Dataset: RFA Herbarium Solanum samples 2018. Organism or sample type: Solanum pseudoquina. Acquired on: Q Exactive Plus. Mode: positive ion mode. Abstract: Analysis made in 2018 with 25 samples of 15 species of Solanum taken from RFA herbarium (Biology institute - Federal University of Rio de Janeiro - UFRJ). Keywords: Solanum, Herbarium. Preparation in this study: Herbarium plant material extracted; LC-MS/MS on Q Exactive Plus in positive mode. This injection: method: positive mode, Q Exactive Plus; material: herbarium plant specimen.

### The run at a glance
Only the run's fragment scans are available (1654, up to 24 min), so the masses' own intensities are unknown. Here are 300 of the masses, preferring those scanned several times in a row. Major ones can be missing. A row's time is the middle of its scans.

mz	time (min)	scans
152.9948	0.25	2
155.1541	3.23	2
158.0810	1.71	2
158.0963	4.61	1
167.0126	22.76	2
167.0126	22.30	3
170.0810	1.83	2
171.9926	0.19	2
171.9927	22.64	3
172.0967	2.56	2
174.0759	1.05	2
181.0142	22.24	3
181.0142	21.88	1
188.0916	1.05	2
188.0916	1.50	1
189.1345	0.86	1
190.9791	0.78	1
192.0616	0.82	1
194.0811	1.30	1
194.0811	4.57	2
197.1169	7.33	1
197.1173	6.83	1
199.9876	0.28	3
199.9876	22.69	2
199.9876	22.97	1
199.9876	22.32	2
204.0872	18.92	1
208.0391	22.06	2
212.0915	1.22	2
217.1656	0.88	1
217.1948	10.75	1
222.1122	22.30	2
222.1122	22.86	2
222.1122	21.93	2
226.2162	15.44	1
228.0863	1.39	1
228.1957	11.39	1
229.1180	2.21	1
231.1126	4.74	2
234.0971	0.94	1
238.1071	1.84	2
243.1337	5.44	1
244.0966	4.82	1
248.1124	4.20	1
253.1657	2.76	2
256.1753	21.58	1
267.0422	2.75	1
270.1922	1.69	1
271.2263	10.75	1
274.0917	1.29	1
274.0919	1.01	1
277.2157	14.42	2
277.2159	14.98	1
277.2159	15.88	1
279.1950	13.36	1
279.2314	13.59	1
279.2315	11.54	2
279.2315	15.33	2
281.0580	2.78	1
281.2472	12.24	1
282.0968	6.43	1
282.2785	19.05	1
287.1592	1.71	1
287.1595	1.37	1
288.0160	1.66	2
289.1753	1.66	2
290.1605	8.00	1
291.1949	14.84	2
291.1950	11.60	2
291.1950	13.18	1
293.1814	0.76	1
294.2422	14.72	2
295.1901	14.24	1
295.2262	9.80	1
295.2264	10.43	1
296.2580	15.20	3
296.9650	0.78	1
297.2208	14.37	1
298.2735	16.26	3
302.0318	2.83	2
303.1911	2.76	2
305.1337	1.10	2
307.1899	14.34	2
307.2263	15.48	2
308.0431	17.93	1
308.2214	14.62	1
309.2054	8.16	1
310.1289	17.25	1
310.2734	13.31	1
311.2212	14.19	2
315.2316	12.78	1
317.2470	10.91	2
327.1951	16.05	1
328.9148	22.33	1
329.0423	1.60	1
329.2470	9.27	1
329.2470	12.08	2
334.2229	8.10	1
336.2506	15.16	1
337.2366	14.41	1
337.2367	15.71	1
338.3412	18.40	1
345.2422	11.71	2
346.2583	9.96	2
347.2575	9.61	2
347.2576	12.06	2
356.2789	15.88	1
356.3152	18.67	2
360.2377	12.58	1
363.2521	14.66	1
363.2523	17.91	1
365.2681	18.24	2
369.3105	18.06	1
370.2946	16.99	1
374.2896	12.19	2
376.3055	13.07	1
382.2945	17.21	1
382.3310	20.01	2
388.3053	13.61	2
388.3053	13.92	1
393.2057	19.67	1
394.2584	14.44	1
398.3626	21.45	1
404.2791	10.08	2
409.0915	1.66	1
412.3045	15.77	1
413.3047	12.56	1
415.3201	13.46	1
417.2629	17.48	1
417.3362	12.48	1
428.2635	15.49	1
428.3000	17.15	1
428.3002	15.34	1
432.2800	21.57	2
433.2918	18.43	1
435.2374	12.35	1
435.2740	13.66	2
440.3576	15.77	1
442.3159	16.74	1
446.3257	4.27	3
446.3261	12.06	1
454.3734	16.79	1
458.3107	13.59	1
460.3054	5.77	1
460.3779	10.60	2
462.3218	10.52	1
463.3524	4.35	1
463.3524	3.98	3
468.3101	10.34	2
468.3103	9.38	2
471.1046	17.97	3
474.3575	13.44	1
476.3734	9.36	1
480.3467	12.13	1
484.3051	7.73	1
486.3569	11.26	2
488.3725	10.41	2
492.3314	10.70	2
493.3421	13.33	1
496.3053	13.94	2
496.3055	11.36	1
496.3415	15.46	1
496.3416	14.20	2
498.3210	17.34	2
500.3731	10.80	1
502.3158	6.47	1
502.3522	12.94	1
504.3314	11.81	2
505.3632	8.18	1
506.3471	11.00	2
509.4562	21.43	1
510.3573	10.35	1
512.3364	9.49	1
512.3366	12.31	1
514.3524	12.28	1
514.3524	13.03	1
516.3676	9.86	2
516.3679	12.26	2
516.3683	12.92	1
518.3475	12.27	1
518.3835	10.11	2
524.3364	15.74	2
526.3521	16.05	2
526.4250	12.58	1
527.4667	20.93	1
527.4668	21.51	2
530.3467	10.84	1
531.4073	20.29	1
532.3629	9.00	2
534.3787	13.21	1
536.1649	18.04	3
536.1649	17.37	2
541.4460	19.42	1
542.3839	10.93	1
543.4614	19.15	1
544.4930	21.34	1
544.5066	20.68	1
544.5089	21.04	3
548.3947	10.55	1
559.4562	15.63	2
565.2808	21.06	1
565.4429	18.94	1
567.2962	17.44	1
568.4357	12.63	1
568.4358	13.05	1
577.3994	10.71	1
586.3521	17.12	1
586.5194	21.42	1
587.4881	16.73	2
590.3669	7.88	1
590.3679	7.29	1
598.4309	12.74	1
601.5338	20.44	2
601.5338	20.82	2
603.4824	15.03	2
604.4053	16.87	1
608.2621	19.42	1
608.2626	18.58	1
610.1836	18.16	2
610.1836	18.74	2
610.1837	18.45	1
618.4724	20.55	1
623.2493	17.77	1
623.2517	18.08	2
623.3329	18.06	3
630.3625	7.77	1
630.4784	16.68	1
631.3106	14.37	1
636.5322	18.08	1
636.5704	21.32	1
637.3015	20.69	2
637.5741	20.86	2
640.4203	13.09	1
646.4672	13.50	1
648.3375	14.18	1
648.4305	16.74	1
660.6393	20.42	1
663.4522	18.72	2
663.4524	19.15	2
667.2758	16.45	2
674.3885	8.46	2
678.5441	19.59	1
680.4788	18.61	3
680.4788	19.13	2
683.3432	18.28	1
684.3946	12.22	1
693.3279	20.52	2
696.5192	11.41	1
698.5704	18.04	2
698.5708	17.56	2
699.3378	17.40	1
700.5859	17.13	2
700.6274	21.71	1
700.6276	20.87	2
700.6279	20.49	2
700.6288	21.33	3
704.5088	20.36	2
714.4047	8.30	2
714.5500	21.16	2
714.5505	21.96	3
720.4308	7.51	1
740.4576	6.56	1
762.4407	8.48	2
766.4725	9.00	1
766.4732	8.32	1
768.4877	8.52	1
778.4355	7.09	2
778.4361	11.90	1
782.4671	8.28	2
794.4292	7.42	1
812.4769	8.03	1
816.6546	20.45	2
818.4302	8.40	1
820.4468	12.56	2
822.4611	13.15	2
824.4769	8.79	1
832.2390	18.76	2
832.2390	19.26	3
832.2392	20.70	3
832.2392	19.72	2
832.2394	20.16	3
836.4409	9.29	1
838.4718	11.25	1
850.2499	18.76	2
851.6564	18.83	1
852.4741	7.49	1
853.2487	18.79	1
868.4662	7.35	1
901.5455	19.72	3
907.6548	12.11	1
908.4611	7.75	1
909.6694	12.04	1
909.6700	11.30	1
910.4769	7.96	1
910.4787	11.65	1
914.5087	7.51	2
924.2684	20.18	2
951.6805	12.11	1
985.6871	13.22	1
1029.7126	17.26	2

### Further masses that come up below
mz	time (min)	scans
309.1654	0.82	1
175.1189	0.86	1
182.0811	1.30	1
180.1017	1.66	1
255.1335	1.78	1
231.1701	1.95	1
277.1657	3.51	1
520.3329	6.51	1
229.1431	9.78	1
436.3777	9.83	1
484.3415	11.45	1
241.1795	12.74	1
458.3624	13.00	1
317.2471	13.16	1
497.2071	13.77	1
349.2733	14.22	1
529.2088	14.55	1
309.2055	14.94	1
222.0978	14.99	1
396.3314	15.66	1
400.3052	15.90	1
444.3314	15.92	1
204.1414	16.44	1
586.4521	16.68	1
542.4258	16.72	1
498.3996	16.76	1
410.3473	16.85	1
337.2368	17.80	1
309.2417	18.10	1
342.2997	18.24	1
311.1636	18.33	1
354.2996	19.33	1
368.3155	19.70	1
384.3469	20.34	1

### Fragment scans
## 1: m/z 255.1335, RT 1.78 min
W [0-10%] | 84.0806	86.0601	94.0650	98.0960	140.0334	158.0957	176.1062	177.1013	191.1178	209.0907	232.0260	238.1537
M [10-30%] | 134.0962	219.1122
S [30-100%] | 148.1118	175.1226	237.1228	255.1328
Tentatively pyrraline, NC(CCCCn1c(C=O)ccc1CO)C(=O)O (C12H18N2O4, [M+H]+). (p = 0.68). Likely class: Carboxylic acids and derivatives.
Possible structures for C12H18N2O4 [M+H]+ (probability): pyrraline, NC(CCCCn1c(C=O)ccc1CO)C(=O)O, p=68%; NC(CCCCc1cc(CO)[nH]c1C=O)C(=O)O, p=4%; something else, p=28%
Peak formulas, by exact mass: 255.1328 precursor; 237.1228 C12H17N2O3+ (H2O lost); 219.1122 C12H15N2O2+ (2 H2O lost); 176.1062 C11H14NO+ (CH5NO3 lost); 175.1226 C11H15N2+ (CH4O4 lost); 158.0957 C11H12N+; 148.1118 C10H14N+ (C2H5NO4 lost); 134.0962 C9H12N+ (C3H7NO4 lost); 94.0650 C6H8N+ (C6H11NO4 lost); 84.0806 C5H10N+ (C7H9NO4 lost)

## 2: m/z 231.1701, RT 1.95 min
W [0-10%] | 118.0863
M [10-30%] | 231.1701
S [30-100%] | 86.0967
Tentatively H-Ile-Val-OH, CCC(C)C(N)C(=O)NC(C(=O)O)C(C)C or a related isomer (C11H22N2O3, [M+H]+). (p = 0.52). Likely class: Carboxylic acids and derivatives.
Peak formulas, by exact mass: 231.1701 precursor; 86.0967 C5H12N+ (C6H11NO3 lost)

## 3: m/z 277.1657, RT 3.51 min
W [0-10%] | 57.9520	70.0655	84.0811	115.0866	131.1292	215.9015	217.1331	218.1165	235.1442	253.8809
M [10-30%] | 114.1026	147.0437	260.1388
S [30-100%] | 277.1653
Tentative: Coumaroyl agmatine (C14H20N4O2, [M+H]+), NC(N)=NCCCCNC(=O)C=Cc1ccc(O)cc1, or a close isomer. (Cinnamic acids and derivatives).
Peak formulas, by exact mass: 277.1653 precursor; 260.1388 C14H18N3O2+ (NH3 lost); 235.1442 C13H19N2O2+ (CH2N2 lost); 218.1165 C13H16NO2+ (CH5N3 lost); 217.1331 C13H17N2O+ (CH4N2O lost); 147.0437 C9H7O2+ (C5H14N4 lost); 131.1292 C5H15N4+ (C9H6O2 lost); 115.0866 C5H11N2O+ (C9H10N2O lost); 114.1026 C5H12N3+ (C9H9NO2 lost)

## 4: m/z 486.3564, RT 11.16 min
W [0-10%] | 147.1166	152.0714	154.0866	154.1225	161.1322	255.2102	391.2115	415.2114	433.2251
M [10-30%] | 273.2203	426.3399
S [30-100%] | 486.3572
Tentatively CC(=O)OC1CCC2(C)C(CCC3C2CCC2(C)C3CC3OC4(CCC(C)CN4C=O)C(C)C32)C1 or a related isomer (C30H47NO4, [M+H]+). (p = 0.51). Likely class: Steroids and steroid derivatives.
Possible structures for C30H47NO4 [M+H]+ (probability): CC(=O)OC1CCC2(C)C(CCC3C2CCC2(C)C3CC3OC4(CCC(C)CN4C=O)C(C)C32)C1, p=37%; CC(=O)OC1CCC2(C)C(CCC3C2CCC2(C)C3CC3OC(=O)N4CC(C)CCC4C(C)C32)C1, p=4%; CC(=O)OC1CC(C)CN(C)C12OC1CC3C4CCC5CC(=O)CCC5(C)C4CCC3(C)C1C2C (in silico), p=3%; something else, p=56%
Peak formulas, by exact mass: 486.3572 precursor; 273.2203 C19H29O+; 255.2102 C19H27+; 161.1322 C12H17+; 154.1225 C9H16NO+; 154.0866 C8H12NO2+; 152.0714 C8H10NO2+; 147.1166 C11H15+

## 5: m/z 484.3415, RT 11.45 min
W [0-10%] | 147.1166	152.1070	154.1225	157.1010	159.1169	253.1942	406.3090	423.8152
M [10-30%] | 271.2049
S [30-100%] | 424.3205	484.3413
Tentatively CC(=O)OC1CCC2(C)C(=CCC3C2CCC2(C)C3CC3OC4(CCC(C)CN4C=O)C(C)C32)C1 (C30H45NO4, [M+H]+). (p = 0.62). Likely class: Steroids and steroid derivatives.
Possible structures for C30H45NO4 [M+H]+ (probability): CC(=O)OC1CCC2(C)C(=CCC3C2CCC2(C)C3CC3OC4(CCC(C)CN4C=O)C(C)C32)C1, p=62%; CC(=O)OC1CCC2(C)C(CCC3C4CCC(C(C)C=CC5=NC(C)(C)CO5)C4(C)CC(=O)C32)C1, p=3%; something else, p=35%
Peak formulas, by exact mass: 484.3413 precursor; 424.3205 C28H42NO2+ (C2H4O2 lost); 271.2049 C19H27O+; 253.1942 C19H25+; 157.1010 C12H13+; 154.1225 C9H16NO+

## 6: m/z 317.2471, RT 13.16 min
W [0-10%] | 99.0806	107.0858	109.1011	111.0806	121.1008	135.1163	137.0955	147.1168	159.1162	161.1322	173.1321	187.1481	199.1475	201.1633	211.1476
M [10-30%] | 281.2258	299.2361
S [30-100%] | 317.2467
[M+H]+ of C21H32O2. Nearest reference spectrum pregnenolone, CC(=O)C1CCC2C3CC=C4CC(O)CCC4(C)C3CCC12C; the fit is partial, so an isomer is as likely. Class: Lipids and lipid-like molecules / Steroids and steroid derivatives.
Peak formulas, by exact mass: 317.2467 precursor; 299.2361 C21H31O+ (H2O lost); 281.2258 C21H29+ (2 H2O lost); 199.1475 C15H19+ (C6H14O2 lost); 187.1481 C14H19+ (C7H14O2 lost); 173.1321 C13H17+ (C8H16O2 lost); 161.1322 C12H17+ (C9H16O2 lost); 159.1162 C12H15+ (C9H18O2 lost); 147.1168 C11H15+ (C10H18O2 lost); 135.1163 C10H15+ (C11H18O2 lost); 121.1008 C9H13+ (C12H20O2 lost); 109.1011 C8H13+; 107.0858 C8H11+

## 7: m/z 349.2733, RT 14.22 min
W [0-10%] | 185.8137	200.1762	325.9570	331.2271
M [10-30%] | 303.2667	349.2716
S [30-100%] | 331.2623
Tentatively Anacardic acid, CCCCCCCCCCCCCCCc1cccc(O)c1C(=O)O or a related isomer (C22H36O3, [M+H]+). (p = 0.53).
Peak formulas, by exact mass: 349.2716 precursor; 331.2623 C22H35O2+ (H2O lost)

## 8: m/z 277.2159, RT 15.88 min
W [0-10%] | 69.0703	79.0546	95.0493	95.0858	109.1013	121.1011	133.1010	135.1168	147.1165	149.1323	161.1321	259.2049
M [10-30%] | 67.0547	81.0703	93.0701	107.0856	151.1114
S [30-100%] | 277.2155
A weak lead: FA 18:3;O, C18H30O3, [M+H-H2O]+. (p = 0.55).
Peak formulas, by exact mass: 277.2155 precursor; 259.2049 C18H27O+ (H2O lost); 161.1321 C12H17+ (C6H12O2 lost); 151.1114 C10H15O+ (C8H14O lost); 149.1323 C11H17+ (C7H12O2 lost); 147.1165 C11H15+ (C7H14O2 lost); 135.1168 C10H15+ (C8H14O2 lost); 133.1010 C10H13+ (C8H16O2 lost); 121.1011 C9H13+ (C9H16O2 lost); 109.1013 C8H13+ (C10H16O2 lost); 107.0856 C8H11+ (C10H18O2 lost); 95.0858 C7H11+ (C11H18O2 lost); 95.0493 C6H7O+ (C12H22O lost); 93.0701 C7H9+ (C11H20O2 lost); 81.0703 C6H9+ (C12H20O2 lost); 79.0546 C6H7+ (C12H22O2 lost); 69.0703 C5H9+; 67.0547 C5H7+

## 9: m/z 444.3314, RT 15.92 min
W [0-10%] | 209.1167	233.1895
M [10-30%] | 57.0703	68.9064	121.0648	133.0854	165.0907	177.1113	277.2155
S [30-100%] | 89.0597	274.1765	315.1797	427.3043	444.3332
Likely CC(C)(C)CC(C)(C)c1ccc(OCCOCCOCCOCCOCCO)cc1 (C24H42O6, [M+NH4]+). (p = 0.72). Likely class: Benzene and substituted derivatives.
Possible structures for C24H42O6 [M+NH4]+ (probability): CC(C)(C)CC(C)(C)c1ccc(OCCOCCOCCOCCOCCO)cc1, p=72%; CCCCCC(C)(C)c1ccc(OCCOCCOCCOCCOCCO)cc1, p=3%; something else, p=25%
Peak formulas, by exact mass: 444.3332 precursor; 427.3043 C24H43O6+ (NH3 lost); 315.1797 C16H27O6+ (C8H19N lost); 233.1895 C16H25O+; 209.1167 C12H17O3+; 165.0907 C10H13O2+; 121.0648 C8H9O+; 57.0703 C4H9+

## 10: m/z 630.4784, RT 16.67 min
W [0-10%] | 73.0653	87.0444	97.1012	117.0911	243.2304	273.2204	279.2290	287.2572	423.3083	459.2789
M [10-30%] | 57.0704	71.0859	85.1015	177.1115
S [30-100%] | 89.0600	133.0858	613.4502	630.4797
Tentatively CCCCCCCCCCCOCCOCCOCCOCCOCCOCCOCCOCCOCCOCCO or a related isomer (C31H64O11, [M+NH4]+). (p = 0.58). Likely class: Organooxygen compounds.
Peak formulas, by exact mass: 630.4797 precursor; 613.4502 C31H65O11+ (NH3 lost); 459.2789 C20H43O11+ (C11H25N lost); 287.2572 C17H35O3+; 273.2204 C19H29O+; 177.1115 C8H17O4+; 133.0858 C6H13O3+; 117.0911 C6H13O2+; 97.1012 C7H13+; 89.0600 C4H9O2+; 87.0444 C4H7O2+; 85.1015 C6H13+; 73.0653 C4H9O+; 71.0859 C5H11+; 57.0704 C4H9+

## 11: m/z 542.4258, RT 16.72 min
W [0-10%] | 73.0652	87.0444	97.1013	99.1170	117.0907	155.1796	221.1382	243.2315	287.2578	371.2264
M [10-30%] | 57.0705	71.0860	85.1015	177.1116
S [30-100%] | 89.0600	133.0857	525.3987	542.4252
Tentatively CCCCCCCCCCCOCCOCCOCCOCCOCCOCCOCCOCCO or a related isomer (C27H56O9, [M+NH4]+). (p = 0.59). Likely class: Organooxygen compounds.
Peak formulas, by exact mass: 542.4252 precursor; 525.3987 C27H57O9+ (NH3 lost); 371.2264 C16H35O9+ (C11H25N lost); 287.2578 C17H35O3+; 243.2315 C15H31O2+; 177.1116 C8H17O4+; 155.1796 C11H23+; 133.0857 C6H13O3+; 117.0907 C6H13O2+; 99.1170 C7H15+; 89.0600 C4H9O2+; 85.1015 C6H13+; 73.0652 C4H9O+; 71.0860 C5H11+; 57.0705 C4H9+

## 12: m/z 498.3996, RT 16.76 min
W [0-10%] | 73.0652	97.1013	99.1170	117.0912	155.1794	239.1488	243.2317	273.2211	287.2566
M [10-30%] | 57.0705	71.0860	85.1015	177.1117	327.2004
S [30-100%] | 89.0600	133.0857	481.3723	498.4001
Tentatively CCCCCCCCCCCOCCOCCOCCOCCOCCOCCOCCO or a related isomer (C25H52O8, [M+NH4]+). (p = 0.53). Likely class: Organooxygen compounds.
Peak formulas, by exact mass: 498.4001 precursor; 481.3723 C25H53O8+ (NH3 lost); 327.2004 C14H31O8+ (C11H25N lost); 273.2211 C19H29O+; 243.2317 C15H31O2+; 177.1117 C8H17O4+; 133.0857 C6H13O3+; 117.0912 C6H13O2+; 99.1170 C7H15+; 89.0600 C4H9O2+; 85.1015 C6H13+; 73.0652 C4H9O+; 71.0860 C5H11+; 57.0705 C4H9+

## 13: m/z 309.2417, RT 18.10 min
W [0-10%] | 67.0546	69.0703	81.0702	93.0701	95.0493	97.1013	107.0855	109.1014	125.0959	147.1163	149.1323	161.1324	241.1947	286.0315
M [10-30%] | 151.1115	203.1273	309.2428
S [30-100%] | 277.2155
Probably FA 18:3;O methyl ester, C19H32O3, as [M+H]+. (p = 0.73).
Peak formulas, by exact mass: 309.2428 precursor; 277.2155 C18H29O2+ (CH4O lost); 241.1947 C18H25+; 161.1324 C12H17+ (C7H16O3 lost); 151.1115 C10H15O+ (C9H18O2 lost); 149.1323 C11H17+ (C8H16O3 lost); 147.1163 C11H15+ (C8H18O3 lost); 125.0959 C8H13O+ (C11H20O2 lost); 109.1014 C8H13+; 107.0855 C8H11+; 97.1013 C7H13+; 95.0493 C6H7O+; 93.0701 C7H9+; 81.0702 C6H9+; 69.0703 C5H9+; 67.0546 C5H7+

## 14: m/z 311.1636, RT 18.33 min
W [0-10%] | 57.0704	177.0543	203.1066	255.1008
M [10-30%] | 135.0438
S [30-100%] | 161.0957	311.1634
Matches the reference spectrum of Avobenzone. Formula C20H22O3, ion [M+H]+, structure COc1ccc(C(=O)CC(=O)c2ccc(C(C)(C)C)cc2)cc1. Belongs to Phenylpropanoids and polyketides > Linear 1,3-diarylpropanoids.
Peak formulas, by exact mass: 311.1634 precursor; 255.1008 C16H15O3+ (C4H8 lost); 203.1066 C13H15O2+ (C7H8O lost); 177.0543 C10H9O3+ (C10H14 lost); 161.0957 C11H13O+ (C9H10O2 lost); 135.0438 C8H7O2+ methylenedioxybenzyl or methoxybenzoyl

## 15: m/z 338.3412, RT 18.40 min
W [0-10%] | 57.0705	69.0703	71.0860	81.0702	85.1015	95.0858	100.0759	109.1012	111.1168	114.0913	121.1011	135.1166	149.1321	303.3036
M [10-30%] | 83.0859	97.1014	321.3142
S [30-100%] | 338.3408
Lipid FA 22:1 amide (C22H43NO, [M+H]+), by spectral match. The chain is known only by its carbons and double bonds. Class: fatty acid amide.
Peak formulas, by exact mass: 338.3408 precursor; 321.3142 C22H41O+ (NH3 lost); 303.3036 C22H39+ (H2O + NH3 lost); 149.1321 C11H17+; 135.1166 C10H15+; 121.1011 C9H13+; 114.0913 C6H12NO+; 111.1168 C8H15+; 109.1012 C8H13+; 100.0759 C5H10NO+; 97.1014 C7H13+; 95.0858 C7H11+; 85.1015 C6H13+; 83.0859 C6H11+; 81.0702 C6H9+; 71.0860 C5H11+; 69.0703 C5H9+; 57.0705 C4H9+

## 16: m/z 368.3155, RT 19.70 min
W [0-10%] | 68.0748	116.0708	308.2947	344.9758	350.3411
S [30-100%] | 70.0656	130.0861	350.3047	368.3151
Tentatively methyl (2S)-1-hexadecanoylpyrrolidine-2-carboxylate, CCCCCCCCCCCCCCCC(=O)N1CCCC1C(=O)OC or a related isomer (C22H41NO3, [M+H]+). (p = 0.51).
Possible structures for C22H41NO3 [M+H]+ (probability): methyl (2S)-1-hexadecanoylpyrrolidine-2-carboxylate, CCCCCCCCCCCCCCCC(=O)N1CCCC1C(=O)OC, p=42%; something else, p=58%
Peak formulas, by exact mass: 368.3151 precursor; 350.3047 C22H40NO2+ (H2O lost); 130.0861 C6H12NO2+; 70.0656 C4H8N+

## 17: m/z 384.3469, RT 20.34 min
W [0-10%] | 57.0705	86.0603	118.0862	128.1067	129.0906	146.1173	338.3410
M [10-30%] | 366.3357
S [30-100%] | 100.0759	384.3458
Likely N-Stearoyl valine, CCCCCCCCCCCCCCCCCC(=O)NC(C(=O)O)C(C)C or a close isomer (C23H45NO3, [M+H]+). (p = 0.70). Likely class: Carboxylic acids and derivatives.
Peak formulas, by exact mass: 384.3458 precursor; 366.3357 C23H44NO2+ (H2O lost); 338.3410 C22H44NO+ (CH2O2 lost); 146.1173 C7H16NO2+; 118.0862 C5H12NO2+; 100.0759 C5H10NO+; 86.0603 C4H8NO+

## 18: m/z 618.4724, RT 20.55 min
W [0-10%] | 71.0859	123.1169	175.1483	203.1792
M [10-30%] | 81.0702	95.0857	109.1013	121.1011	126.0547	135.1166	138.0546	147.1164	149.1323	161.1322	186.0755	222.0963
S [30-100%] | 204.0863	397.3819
Tentatively CCC(CCC(C)C1CCC2C3CC=C4CC(OC5OC(CO)C(O)C(O)C5NC(C)=O)CCC4(C)C3CCC12C)C(C)C or a related isomer (C37H63NO6, [M+H]+). (p = 0.51). Likely class: Steroids and steroid derivatives.
Possible structures for C37H63NO6 [M+H]+ (probability): CCC(CCC(C)C1CCC2C3CC=C4CC(OC5OC(CO)C(O)C(O)C5NC(C)=O)CCC4(C)C3CCC12C)C(C)C, p=38%; something else, p=62%
Peak formulas, by exact mass: 397.3819 C29H49+; 222.0963 C8H16NO6+; 204.0863 C8H14NO5+; 203.1792 C15H23+; 186.0755 C8H12NO4+; 175.1483 C13H19+; 161.1322 C12H17+; 149.1323 C11H17+; 147.1164 C11H15+; 138.0546 C7H8NO2+; 135.1166 C10H15+; 126.0547 C6H8NO2+; 123.1169 C9H15+; 121.1011 C9H13+; 109.1013 C8H13+; 95.0857 C7H11+; 81.0702 C6H9+; 71.0859 C5H11+

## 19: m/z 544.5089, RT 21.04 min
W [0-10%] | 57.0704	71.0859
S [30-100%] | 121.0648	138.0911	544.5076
[M+H]+ of n-(4-Hydroxyphenethyl)octacosanamide (C36H65NO2); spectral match. CCCCCCCCCCCCCCCCCCCCCCCCCCCC(=O)NCCc1ccc(O)cc1 Chain isomers are possible. Compound class: Phenols.
Peak formulas, by exact mass: 544.5076 precursor; 138.0911 C8H12NO+; 121.0648 C8H9O+; 71.0859 C5H11+; 57.0704 C4H9+

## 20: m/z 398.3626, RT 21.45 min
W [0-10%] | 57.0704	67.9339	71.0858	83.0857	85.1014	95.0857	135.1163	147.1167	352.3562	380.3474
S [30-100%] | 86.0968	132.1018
C24H47NO3, [M+H]+, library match (level 2). SMILES CCCCCCCCCCCCCCCCCC(=O)NC(CC(C)C)C(=O)O Chain isomers are possible.
Peak formulas, by exact mass: 352.3562 C23H46NO+ (CH2O2 lost); 132.1018 C6H14NO2+; 95.0857 C7H11+; 86.0968 C5H12N+; 85.1014 C6H13+; 83.0857 C6H11+; 71.0858 C5H11+

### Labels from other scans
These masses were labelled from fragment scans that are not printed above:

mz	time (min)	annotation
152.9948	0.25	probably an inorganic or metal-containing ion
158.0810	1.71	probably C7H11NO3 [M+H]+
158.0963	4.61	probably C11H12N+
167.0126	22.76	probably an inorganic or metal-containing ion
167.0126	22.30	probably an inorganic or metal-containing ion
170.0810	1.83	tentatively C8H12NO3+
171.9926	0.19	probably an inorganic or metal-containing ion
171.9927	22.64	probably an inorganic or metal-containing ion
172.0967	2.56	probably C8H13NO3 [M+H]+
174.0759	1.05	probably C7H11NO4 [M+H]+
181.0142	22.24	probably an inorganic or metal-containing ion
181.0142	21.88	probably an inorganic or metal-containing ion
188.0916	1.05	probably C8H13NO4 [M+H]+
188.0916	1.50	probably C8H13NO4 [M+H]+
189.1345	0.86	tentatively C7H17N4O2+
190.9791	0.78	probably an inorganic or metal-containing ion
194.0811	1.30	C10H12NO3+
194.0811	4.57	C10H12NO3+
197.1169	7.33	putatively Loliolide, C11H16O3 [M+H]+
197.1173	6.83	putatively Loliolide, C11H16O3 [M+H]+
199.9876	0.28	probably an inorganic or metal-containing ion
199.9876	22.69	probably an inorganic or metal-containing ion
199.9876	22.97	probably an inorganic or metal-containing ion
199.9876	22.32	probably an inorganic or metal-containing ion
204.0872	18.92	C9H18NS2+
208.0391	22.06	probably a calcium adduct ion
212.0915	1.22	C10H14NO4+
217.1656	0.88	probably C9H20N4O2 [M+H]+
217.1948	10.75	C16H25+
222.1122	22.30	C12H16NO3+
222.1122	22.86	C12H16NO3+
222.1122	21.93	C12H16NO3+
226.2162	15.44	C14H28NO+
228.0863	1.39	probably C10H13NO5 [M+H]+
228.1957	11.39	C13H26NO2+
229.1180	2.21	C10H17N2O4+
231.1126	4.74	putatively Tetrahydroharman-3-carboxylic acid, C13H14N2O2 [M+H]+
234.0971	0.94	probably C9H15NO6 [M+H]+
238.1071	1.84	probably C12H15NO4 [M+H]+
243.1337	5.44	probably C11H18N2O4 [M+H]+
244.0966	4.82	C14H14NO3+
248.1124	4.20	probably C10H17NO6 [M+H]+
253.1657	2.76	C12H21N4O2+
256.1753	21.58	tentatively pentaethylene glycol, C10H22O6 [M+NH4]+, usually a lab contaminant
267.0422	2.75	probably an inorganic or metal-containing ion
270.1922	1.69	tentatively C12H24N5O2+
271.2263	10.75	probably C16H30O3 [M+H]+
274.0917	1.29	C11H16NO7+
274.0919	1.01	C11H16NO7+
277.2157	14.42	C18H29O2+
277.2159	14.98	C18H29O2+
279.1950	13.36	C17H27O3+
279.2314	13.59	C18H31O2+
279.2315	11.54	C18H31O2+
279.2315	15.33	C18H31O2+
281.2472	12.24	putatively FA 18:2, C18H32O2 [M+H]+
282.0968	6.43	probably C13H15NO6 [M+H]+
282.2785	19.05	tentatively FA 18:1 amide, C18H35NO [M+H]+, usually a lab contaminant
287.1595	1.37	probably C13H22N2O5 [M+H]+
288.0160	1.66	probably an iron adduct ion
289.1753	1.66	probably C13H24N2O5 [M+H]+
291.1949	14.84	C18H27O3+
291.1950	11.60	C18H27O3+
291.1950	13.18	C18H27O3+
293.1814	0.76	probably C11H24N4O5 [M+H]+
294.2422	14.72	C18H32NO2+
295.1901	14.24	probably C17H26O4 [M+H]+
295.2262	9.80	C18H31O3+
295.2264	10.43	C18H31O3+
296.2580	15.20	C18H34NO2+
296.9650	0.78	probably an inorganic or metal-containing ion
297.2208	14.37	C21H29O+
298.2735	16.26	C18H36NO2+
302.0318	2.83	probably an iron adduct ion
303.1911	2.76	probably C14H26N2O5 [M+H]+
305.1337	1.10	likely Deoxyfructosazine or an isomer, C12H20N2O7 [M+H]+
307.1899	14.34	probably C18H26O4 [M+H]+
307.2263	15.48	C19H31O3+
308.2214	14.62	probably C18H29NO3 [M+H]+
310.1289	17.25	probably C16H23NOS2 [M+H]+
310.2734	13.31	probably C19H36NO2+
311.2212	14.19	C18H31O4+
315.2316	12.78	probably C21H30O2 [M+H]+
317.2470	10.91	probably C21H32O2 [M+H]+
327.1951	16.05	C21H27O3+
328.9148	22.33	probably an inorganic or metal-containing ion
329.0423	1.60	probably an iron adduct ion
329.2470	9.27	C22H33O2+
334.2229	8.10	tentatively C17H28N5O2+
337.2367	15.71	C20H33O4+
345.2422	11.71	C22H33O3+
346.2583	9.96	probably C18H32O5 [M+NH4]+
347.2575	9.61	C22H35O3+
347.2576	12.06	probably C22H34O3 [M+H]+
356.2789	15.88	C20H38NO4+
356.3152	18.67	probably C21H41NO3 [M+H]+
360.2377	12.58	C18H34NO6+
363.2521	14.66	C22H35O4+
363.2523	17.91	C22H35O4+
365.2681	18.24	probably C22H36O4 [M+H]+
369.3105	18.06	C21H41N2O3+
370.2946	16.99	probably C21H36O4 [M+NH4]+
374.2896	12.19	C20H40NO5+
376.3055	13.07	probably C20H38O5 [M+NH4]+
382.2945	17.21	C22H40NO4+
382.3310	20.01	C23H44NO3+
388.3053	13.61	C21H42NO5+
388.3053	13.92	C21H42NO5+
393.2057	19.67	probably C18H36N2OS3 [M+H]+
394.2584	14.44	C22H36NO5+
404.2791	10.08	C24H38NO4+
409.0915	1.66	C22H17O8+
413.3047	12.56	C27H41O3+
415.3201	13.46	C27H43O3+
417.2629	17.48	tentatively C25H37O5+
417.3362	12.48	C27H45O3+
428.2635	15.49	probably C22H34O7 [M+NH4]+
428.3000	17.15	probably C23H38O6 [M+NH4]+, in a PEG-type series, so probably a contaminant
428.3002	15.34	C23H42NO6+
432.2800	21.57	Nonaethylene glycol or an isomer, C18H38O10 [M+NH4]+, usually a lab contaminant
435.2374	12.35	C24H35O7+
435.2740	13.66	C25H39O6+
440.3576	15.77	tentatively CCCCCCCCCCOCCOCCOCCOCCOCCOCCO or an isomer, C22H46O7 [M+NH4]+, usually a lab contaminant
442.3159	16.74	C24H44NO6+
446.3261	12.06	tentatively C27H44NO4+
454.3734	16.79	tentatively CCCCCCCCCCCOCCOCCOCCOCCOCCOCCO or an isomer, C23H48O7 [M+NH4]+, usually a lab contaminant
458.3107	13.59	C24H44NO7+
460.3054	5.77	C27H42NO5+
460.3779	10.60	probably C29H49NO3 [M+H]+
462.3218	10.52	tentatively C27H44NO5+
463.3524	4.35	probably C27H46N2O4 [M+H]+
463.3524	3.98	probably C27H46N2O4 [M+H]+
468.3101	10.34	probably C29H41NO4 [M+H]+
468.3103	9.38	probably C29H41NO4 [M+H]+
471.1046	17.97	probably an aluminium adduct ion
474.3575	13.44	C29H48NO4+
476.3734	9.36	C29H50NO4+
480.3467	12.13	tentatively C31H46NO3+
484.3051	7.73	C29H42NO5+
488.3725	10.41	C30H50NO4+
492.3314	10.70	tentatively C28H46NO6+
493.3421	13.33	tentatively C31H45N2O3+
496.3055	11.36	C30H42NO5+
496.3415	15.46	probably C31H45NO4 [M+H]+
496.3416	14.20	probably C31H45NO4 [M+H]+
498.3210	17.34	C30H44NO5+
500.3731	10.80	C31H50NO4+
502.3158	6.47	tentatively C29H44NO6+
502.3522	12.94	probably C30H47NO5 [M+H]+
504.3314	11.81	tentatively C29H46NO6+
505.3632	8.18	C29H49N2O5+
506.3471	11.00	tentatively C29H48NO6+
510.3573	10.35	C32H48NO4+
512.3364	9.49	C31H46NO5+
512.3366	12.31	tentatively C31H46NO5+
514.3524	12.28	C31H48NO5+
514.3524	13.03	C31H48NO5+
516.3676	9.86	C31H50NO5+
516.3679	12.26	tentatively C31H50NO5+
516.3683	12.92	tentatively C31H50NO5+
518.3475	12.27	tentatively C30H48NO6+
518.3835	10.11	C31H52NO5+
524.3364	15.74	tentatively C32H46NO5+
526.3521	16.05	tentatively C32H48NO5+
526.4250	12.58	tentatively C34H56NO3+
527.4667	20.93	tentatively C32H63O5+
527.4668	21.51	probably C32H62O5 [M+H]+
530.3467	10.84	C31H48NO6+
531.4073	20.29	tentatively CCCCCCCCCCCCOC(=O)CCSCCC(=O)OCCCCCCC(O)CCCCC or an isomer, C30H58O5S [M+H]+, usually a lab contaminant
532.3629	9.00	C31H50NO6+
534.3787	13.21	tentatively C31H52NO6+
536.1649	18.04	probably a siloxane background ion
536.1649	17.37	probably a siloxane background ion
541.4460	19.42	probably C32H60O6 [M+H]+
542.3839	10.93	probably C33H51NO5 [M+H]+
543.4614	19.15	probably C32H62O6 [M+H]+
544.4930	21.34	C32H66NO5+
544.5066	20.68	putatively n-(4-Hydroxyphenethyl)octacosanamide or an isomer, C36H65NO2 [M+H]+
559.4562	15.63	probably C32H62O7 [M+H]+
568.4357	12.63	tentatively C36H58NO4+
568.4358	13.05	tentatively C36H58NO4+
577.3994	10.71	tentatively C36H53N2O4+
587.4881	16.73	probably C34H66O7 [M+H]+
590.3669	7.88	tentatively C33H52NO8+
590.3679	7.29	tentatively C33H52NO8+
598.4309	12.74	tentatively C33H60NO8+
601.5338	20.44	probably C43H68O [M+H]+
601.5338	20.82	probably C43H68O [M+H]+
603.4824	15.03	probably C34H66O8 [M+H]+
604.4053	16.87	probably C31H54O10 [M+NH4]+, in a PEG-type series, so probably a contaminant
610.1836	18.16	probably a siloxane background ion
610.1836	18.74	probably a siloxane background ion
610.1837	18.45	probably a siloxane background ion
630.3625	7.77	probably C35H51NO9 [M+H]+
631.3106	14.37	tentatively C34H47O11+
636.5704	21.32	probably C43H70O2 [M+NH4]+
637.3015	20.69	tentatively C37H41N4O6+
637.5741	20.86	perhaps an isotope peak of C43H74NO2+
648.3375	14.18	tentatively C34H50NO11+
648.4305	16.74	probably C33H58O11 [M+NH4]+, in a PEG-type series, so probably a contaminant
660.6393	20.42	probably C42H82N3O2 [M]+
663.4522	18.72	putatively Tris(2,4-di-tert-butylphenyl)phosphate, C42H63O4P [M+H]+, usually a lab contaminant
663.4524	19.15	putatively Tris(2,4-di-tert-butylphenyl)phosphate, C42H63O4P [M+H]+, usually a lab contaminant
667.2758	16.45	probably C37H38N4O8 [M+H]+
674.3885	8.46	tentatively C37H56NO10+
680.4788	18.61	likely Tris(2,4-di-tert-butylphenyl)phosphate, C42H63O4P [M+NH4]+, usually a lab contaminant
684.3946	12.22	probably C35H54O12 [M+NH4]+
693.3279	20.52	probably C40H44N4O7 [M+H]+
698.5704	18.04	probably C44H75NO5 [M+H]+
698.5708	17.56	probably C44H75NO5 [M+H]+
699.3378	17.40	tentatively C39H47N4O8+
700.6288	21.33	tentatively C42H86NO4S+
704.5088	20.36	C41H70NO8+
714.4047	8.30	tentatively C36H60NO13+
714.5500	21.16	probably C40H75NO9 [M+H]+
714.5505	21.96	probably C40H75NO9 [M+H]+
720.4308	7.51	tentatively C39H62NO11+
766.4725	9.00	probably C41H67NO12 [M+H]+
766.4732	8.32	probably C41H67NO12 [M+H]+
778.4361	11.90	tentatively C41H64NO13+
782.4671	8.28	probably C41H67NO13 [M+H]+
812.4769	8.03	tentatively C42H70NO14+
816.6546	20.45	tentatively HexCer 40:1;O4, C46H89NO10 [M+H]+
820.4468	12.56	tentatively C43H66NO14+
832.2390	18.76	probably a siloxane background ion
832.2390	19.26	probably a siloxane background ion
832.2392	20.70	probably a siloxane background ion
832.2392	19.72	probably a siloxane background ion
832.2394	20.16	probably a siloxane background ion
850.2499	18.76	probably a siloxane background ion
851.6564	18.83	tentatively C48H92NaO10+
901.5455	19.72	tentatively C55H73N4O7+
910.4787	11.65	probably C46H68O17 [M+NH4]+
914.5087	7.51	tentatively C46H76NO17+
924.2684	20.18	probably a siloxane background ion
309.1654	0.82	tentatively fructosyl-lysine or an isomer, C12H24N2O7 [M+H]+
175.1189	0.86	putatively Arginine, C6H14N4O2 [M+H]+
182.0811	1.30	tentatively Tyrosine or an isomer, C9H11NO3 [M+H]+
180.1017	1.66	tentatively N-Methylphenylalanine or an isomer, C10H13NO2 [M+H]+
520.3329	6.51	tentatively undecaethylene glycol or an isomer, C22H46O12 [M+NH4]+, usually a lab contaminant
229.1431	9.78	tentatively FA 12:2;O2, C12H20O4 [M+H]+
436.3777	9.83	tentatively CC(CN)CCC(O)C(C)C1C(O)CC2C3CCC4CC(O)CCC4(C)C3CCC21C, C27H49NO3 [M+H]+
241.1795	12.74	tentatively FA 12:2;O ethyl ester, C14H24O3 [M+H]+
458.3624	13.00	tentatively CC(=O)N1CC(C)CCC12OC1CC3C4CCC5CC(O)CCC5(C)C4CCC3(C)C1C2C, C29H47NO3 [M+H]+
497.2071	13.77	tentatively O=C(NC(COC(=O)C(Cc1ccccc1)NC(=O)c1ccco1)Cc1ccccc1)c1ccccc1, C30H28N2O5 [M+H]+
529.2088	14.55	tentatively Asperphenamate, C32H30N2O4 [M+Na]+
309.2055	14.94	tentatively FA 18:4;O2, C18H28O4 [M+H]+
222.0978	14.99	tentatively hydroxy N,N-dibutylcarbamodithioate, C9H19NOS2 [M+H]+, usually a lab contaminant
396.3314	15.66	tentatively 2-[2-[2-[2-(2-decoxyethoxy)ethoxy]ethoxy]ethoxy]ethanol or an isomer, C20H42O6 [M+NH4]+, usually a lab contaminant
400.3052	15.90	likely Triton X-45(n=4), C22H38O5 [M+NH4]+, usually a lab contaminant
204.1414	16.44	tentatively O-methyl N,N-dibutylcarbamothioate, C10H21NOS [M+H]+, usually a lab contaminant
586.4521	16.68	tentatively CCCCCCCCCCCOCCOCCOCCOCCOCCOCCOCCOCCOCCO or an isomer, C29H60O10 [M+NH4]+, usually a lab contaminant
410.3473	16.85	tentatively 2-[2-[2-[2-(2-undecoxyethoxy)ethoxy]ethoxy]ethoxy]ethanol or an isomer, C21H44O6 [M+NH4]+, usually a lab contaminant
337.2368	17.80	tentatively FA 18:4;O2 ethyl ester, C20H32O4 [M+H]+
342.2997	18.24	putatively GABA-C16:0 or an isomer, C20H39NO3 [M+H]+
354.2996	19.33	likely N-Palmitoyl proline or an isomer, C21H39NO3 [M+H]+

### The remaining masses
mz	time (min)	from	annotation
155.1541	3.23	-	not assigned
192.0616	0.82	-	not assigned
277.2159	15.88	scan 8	tentatively FA 18:3;O, C18H30O3 [M+H-H2O]+
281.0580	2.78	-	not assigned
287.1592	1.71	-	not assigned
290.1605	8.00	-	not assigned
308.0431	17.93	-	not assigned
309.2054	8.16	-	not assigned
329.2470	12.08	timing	probably [M+H-H2O]+ of the molecule that gives 347.2576 (C22H34O3)
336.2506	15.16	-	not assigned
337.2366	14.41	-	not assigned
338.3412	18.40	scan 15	putatively FA 22:1 amide, C22H43NO [M+H]+, usually a lab contaminant
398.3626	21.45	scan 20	putatively CCCCCCCCCCCCCCCCCC(=O)NC(CC(C)C)C(=O)O or an isomer, C24H47NO3 [M+H]+
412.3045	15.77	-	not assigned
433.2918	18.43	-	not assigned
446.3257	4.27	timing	probably [M+H-NH3]+ of the molecule that gives 463.3524 (C27H46N2O4)
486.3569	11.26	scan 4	tentatively CC(=O)OC1CCC2(C)C(CCC3C2CCC2(C)C3CC3OC4(CCC(C)CN4C=O)C(C)C32)C1 or an isomer, C30H47NO4 [M+H]+
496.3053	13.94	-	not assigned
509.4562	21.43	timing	probably [M+H-H2O]+ of the molecule that gives 527.4668 (C32H62O5)
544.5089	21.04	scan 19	putatively n-(4-Hydroxyphenethyl)octacosanamide or an isomer, C36H65NO2 [M+H]+
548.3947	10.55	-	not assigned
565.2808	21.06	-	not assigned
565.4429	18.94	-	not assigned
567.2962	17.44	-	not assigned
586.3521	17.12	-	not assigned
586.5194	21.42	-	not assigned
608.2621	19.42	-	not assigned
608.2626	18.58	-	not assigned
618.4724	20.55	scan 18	tentatively CCC(CCC(C)C1CCC2C3CC=C4CC(OC5OC(CO)C(O)C(O)C5NC(C)=O)CCC4(C)C3CCC12C)C(C)C or an isomer, C37H63NO6 [M+H]+
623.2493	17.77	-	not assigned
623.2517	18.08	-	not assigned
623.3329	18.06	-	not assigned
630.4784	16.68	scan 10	tentatively CCCCCCCCCCCOCCOCCOCCOCCOCCOCCOCCOCCOCCOCCO or an isomer, C31H64O11 [M+NH4]+, usually a lab contaminant
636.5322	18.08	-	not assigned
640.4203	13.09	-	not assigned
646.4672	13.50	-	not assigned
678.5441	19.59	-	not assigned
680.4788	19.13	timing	probably [M+NH4]+ of the molecule that gives 663.4524 (putatively Tris(2,4-di-tert-butylphenyl)phosphate), usually a lab contaminant
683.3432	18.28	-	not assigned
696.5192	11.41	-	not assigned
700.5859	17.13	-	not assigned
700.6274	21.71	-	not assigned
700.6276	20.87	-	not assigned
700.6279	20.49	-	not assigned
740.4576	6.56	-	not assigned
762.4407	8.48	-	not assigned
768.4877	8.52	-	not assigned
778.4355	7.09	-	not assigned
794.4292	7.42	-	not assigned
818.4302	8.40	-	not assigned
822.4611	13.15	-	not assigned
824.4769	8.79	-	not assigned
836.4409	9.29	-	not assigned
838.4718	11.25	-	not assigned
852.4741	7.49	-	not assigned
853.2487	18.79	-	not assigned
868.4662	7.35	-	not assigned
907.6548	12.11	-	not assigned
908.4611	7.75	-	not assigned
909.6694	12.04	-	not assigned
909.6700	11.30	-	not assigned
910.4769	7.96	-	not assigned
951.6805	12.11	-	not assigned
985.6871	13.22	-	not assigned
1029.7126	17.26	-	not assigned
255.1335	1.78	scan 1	tentatively pyrraline, C12H18N2O4 [M+H]+
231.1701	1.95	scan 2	tentatively H-Ile-Val-OH or an isomer, C11H22N2O3 [M+H]+
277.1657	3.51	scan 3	tentatively Coumaroyl agmatine or an isomer, C14H20N4O2 [M+H]+
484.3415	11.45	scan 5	tentatively CC(=O)OC1CCC2(C)C(=CCC3C2CCC2(C)C3CC3OC4(CCC(C)CN4C=O)C(C)C32)C1, C30H45NO4 [M+H]+
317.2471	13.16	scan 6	tentatively pregnenolone or an isomer, C21H32O2 [M+H]+
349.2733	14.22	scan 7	tentatively Anacardic acid or an isomer, C22H36O3 [M+H]+
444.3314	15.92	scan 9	likely CC(C)(C)CC(C)(C)c1ccc(OCCOCCOCCOCCOCCO)cc1, C24H42O6 [M+NH4]+, usually a lab contaminant
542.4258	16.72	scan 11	tentatively CCCCCCCCCCCOCCOCCOCCOCCOCCOCCOCCOCCO or an isomer, C27H56O9 [M+NH4]+, usually a lab contaminant
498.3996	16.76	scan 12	tentatively CCCCCCCCCCCOCCOCCOCCOCCOCCOCCOCCO or an isomer, C25H52O8 [M+NH4]+, usually a lab contaminant
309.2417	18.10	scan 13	likely FA 18:3;O methyl ester, C19H32O3 [M+H]+
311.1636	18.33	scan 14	putatively Avobenzone, C20H22O3 [M+H]+
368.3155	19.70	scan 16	tentatively methyl (2S)-1-hexadecanoylpyrrolidine-2-carboxylate or an isomer, C22H41NO3 [M+H]+
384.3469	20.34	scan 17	likely N-Stearoyl valine or an isomer, C23H45NO3 [M+H]+

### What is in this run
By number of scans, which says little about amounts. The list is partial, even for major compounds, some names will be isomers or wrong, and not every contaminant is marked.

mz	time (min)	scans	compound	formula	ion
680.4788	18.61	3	likely Tris(2,4-di-tert-butylphenyl)phosphate, usually a lab contaminant	C42H63O4P	[M+NH4]+
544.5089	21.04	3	putatively n-(4-Hydroxyphenethyl)octacosanamide or an isomer	C36H65NO2	[M+H]+
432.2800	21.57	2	Nonaethylene glycol or an isomer, usually a lab contaminant	C18H38O10	[M+NH4]+
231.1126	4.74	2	putatively Tetrahydroharman-3-carboxylic acid	C13H14N2O2	[M+H]+
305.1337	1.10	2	likely Deoxyfructosazine or an isomer	C12H20N2O7	[M+H]+
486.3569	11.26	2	tentatively CC(=O)OC1CCC2(C)C(CCC3C2CCC2(C)C3CC3OC4(CCC(C)CN4C=O)C(C)C32)C1 or an isomer	C30H47NO4	[M+H]+
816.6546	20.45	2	tentatively HexCer 40:1;O4	C46H89NO10	[M+H]+
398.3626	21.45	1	putatively CCCCCCCCCCCCCCCCCC(=O)NC(CC(C)C)C(=O)O or an isomer	C24H47NO3	[M+H]+
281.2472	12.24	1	putatively FA 18:2	C18H32O2	[M+H]+
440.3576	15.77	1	tentatively CCCCCCCCCCOCCOCCOCCOCCOCCOCCO or an isomer, usually a lab contaminant	C22H46O7	[M+NH4]+
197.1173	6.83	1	putatively Loliolide	C11H16O3	[M+H]+
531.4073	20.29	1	tentatively CCCCCCCCCCCCOC(=O)CCSCCC(=O)OCCCCCCC(O)CCCCC or an isomer, usually a lab contaminant	C30H58O5S	[M+H]+
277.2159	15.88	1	tentatively FA 18:3;O	C18H30O3	[M+H-H2O]+
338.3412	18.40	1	putatively FA 22:1 amide, usually a lab contaminant	C22H43NO	[M+H]+
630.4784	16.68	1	tentatively CCCCCCCCCCCOCCOCCOCCOCCOCCOCCOCCOCCOCCOCCO or an isomer, usually a lab contaminant	C31H64O11	[M+NH4]+
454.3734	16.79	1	tentatively CCCCCCCCCCCOCCOCCOCCOCCOCCOCCO or an isomer, usually a lab contaminant	C23H48O7	[M+NH4]+
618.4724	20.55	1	tentatively CCC(CCC(C)C1CCC2C3CC=C4CC(OC5OC(CO)C(O)C(O)C5NC(C)=O)CCC4(C)C3CCC12C)C(C)C or an isomer	C37H63NO6	[M+H]+
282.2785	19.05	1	tentatively FA 18:1 amide, usually a lab contaminant	C18H35NO	[M+H]+
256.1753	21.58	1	tentatively pentaethylene glycol, usually a lab contaminant	C10H22O6	[M+NH4]+
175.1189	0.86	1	putatively Arginine	C6H14N4O2	[M+H]+
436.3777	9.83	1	tentatively CC(CN)CCC(O)C(C)C1C(O)CC2C3CCC4CC(O)CCC4(C)C3CCC21C	C27H49NO3	[M+H]+
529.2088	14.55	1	tentatively Asperphenamate	C32H30N2O4	[M+Na]+
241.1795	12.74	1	tentatively FA 12:2;O ethyl ester	C14H24O3	[M+H]+
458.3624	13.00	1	tentatively CC(=O)N1CC(C)CCC12OC1CC3C4CCC5CC(O)CCC5(C)C4CCC3(C)C1C2C	C29H47NO3	[M+H]+
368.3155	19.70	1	tentatively methyl (2S)-1-hexadecanoylpyrrolidine-2-carboxylate or an isomer	C22H41NO3	[M+H]+
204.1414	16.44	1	tentatively O-methyl N,N-dibutylcarbamothioate, usually a lab contaminant	C10H21NOS	[M+H]+
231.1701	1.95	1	tentatively H-Ile-Val-OH or an isomer	C11H22N2O3	[M+H]+
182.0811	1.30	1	tentatively Tyrosine or an isomer	C9H11NO3	[M+H]+
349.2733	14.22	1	tentatively Anacardic acid or an isomer	C22H36O3	[M+H]+
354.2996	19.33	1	likely N-Palmitoyl proline or an isomer	C21H39NO3	[M+H]+
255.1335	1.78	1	tentatively pyrraline	C12H18N2O4	[M+H]+
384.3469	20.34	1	likely N-Stearoyl valine or an isomer	C23H45NO3	[M+H]+
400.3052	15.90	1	likely Triton X-45(n=4), usually a lab contaminant	C22H38O5	[M+NH4]+
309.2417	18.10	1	likely FA 18:3;O methyl ester	C19H32O3	[M+H]+
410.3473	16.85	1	tentatively 2-[2-[2-[2-(2-undecoxyethoxy)ethoxy]ethoxy]ethoxy]ethanol or an isomer, usually a lab contaminant	C21H44O6	[M+NH4]+
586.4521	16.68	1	tentatively CCCCCCCCCCCOCCOCCOCCOCCOCCOCCOCCOCCOCCO or an isomer, usually a lab contaminant	C29H60O10	[M+NH4]+
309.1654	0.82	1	tentatively fructosyl-lysine or an isomer	C12H24N2O7	[M+H]+
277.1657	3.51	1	tentatively Coumaroyl agmatine or an isomer	C14H20N4O2	[M+H]+
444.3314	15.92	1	likely CC(C)(C)CC(C)(C)c1ccc(OCCOCCOCCOCCOCCO)cc1, usually a lab contaminant	C24H42O6	[M+NH4]+
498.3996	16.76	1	tentatively CCCCCCCCCCCOCCOCCOCCOCCOCCOCCOCCO or an isomer, usually a lab contaminant	C25H52O8	[M+NH4]+
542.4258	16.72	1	tentatively CCCCCCCCCCCOCCOCCOCCOCCOCCOCCOCCOCCO or an isomer, usually a lab contaminant	C27H56O9	[M+NH4]+
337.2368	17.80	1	tentatively FA 18:4;O2 ethyl ester	C20H32O4	[M+H]+
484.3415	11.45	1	tentatively CC(=O)OC1CCC2(C)C(=CCC3C2CCC2(C)C3CC3OC4(CCC(C)CN4C=O)C(C)C32)C1	C30H45NO4	[M+H]+
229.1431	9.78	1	tentatively FA 12:2;O2	C12H20O4	[M+H]+
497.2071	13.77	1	tentatively O=C(NC(COC(=O)C(Cc1ccccc1)NC(=O)c1ccco1)Cc1ccccc1)c1ccccc1	C30H28N2O5	[M+H]+
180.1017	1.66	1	tentatively N-Methylphenylalanine or an isomer	C10H13NO2	[M+H]+
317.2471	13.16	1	tentatively pregnenolone or an isomer	C21H32O2	[M+H]+
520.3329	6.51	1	tentatively undecaethylene glycol or an isomer, usually a lab contaminant	C22H46O12	[M+NH4]+
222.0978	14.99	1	tentatively hydroxy N,N-dibutylcarbamodithioate, usually a lab contaminant	C9H19NOS2	[M+H]+
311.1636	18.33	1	putatively Avobenzone	C20H22O3	[M+H]+
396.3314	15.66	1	tentatively 2-[2-[2-[2-(2-decoxyethoxy)ethoxy]ethoxy]ethoxy]ethanol or an isomer, usually a lab contaminant	C20H42O6	[M+NH4]+
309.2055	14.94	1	tentatively FA 18:4;O2	C18H28O4	[M+H]+
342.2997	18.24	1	putatively GABA-C16:0 or an isomer	C20H39NO3	[M+H]+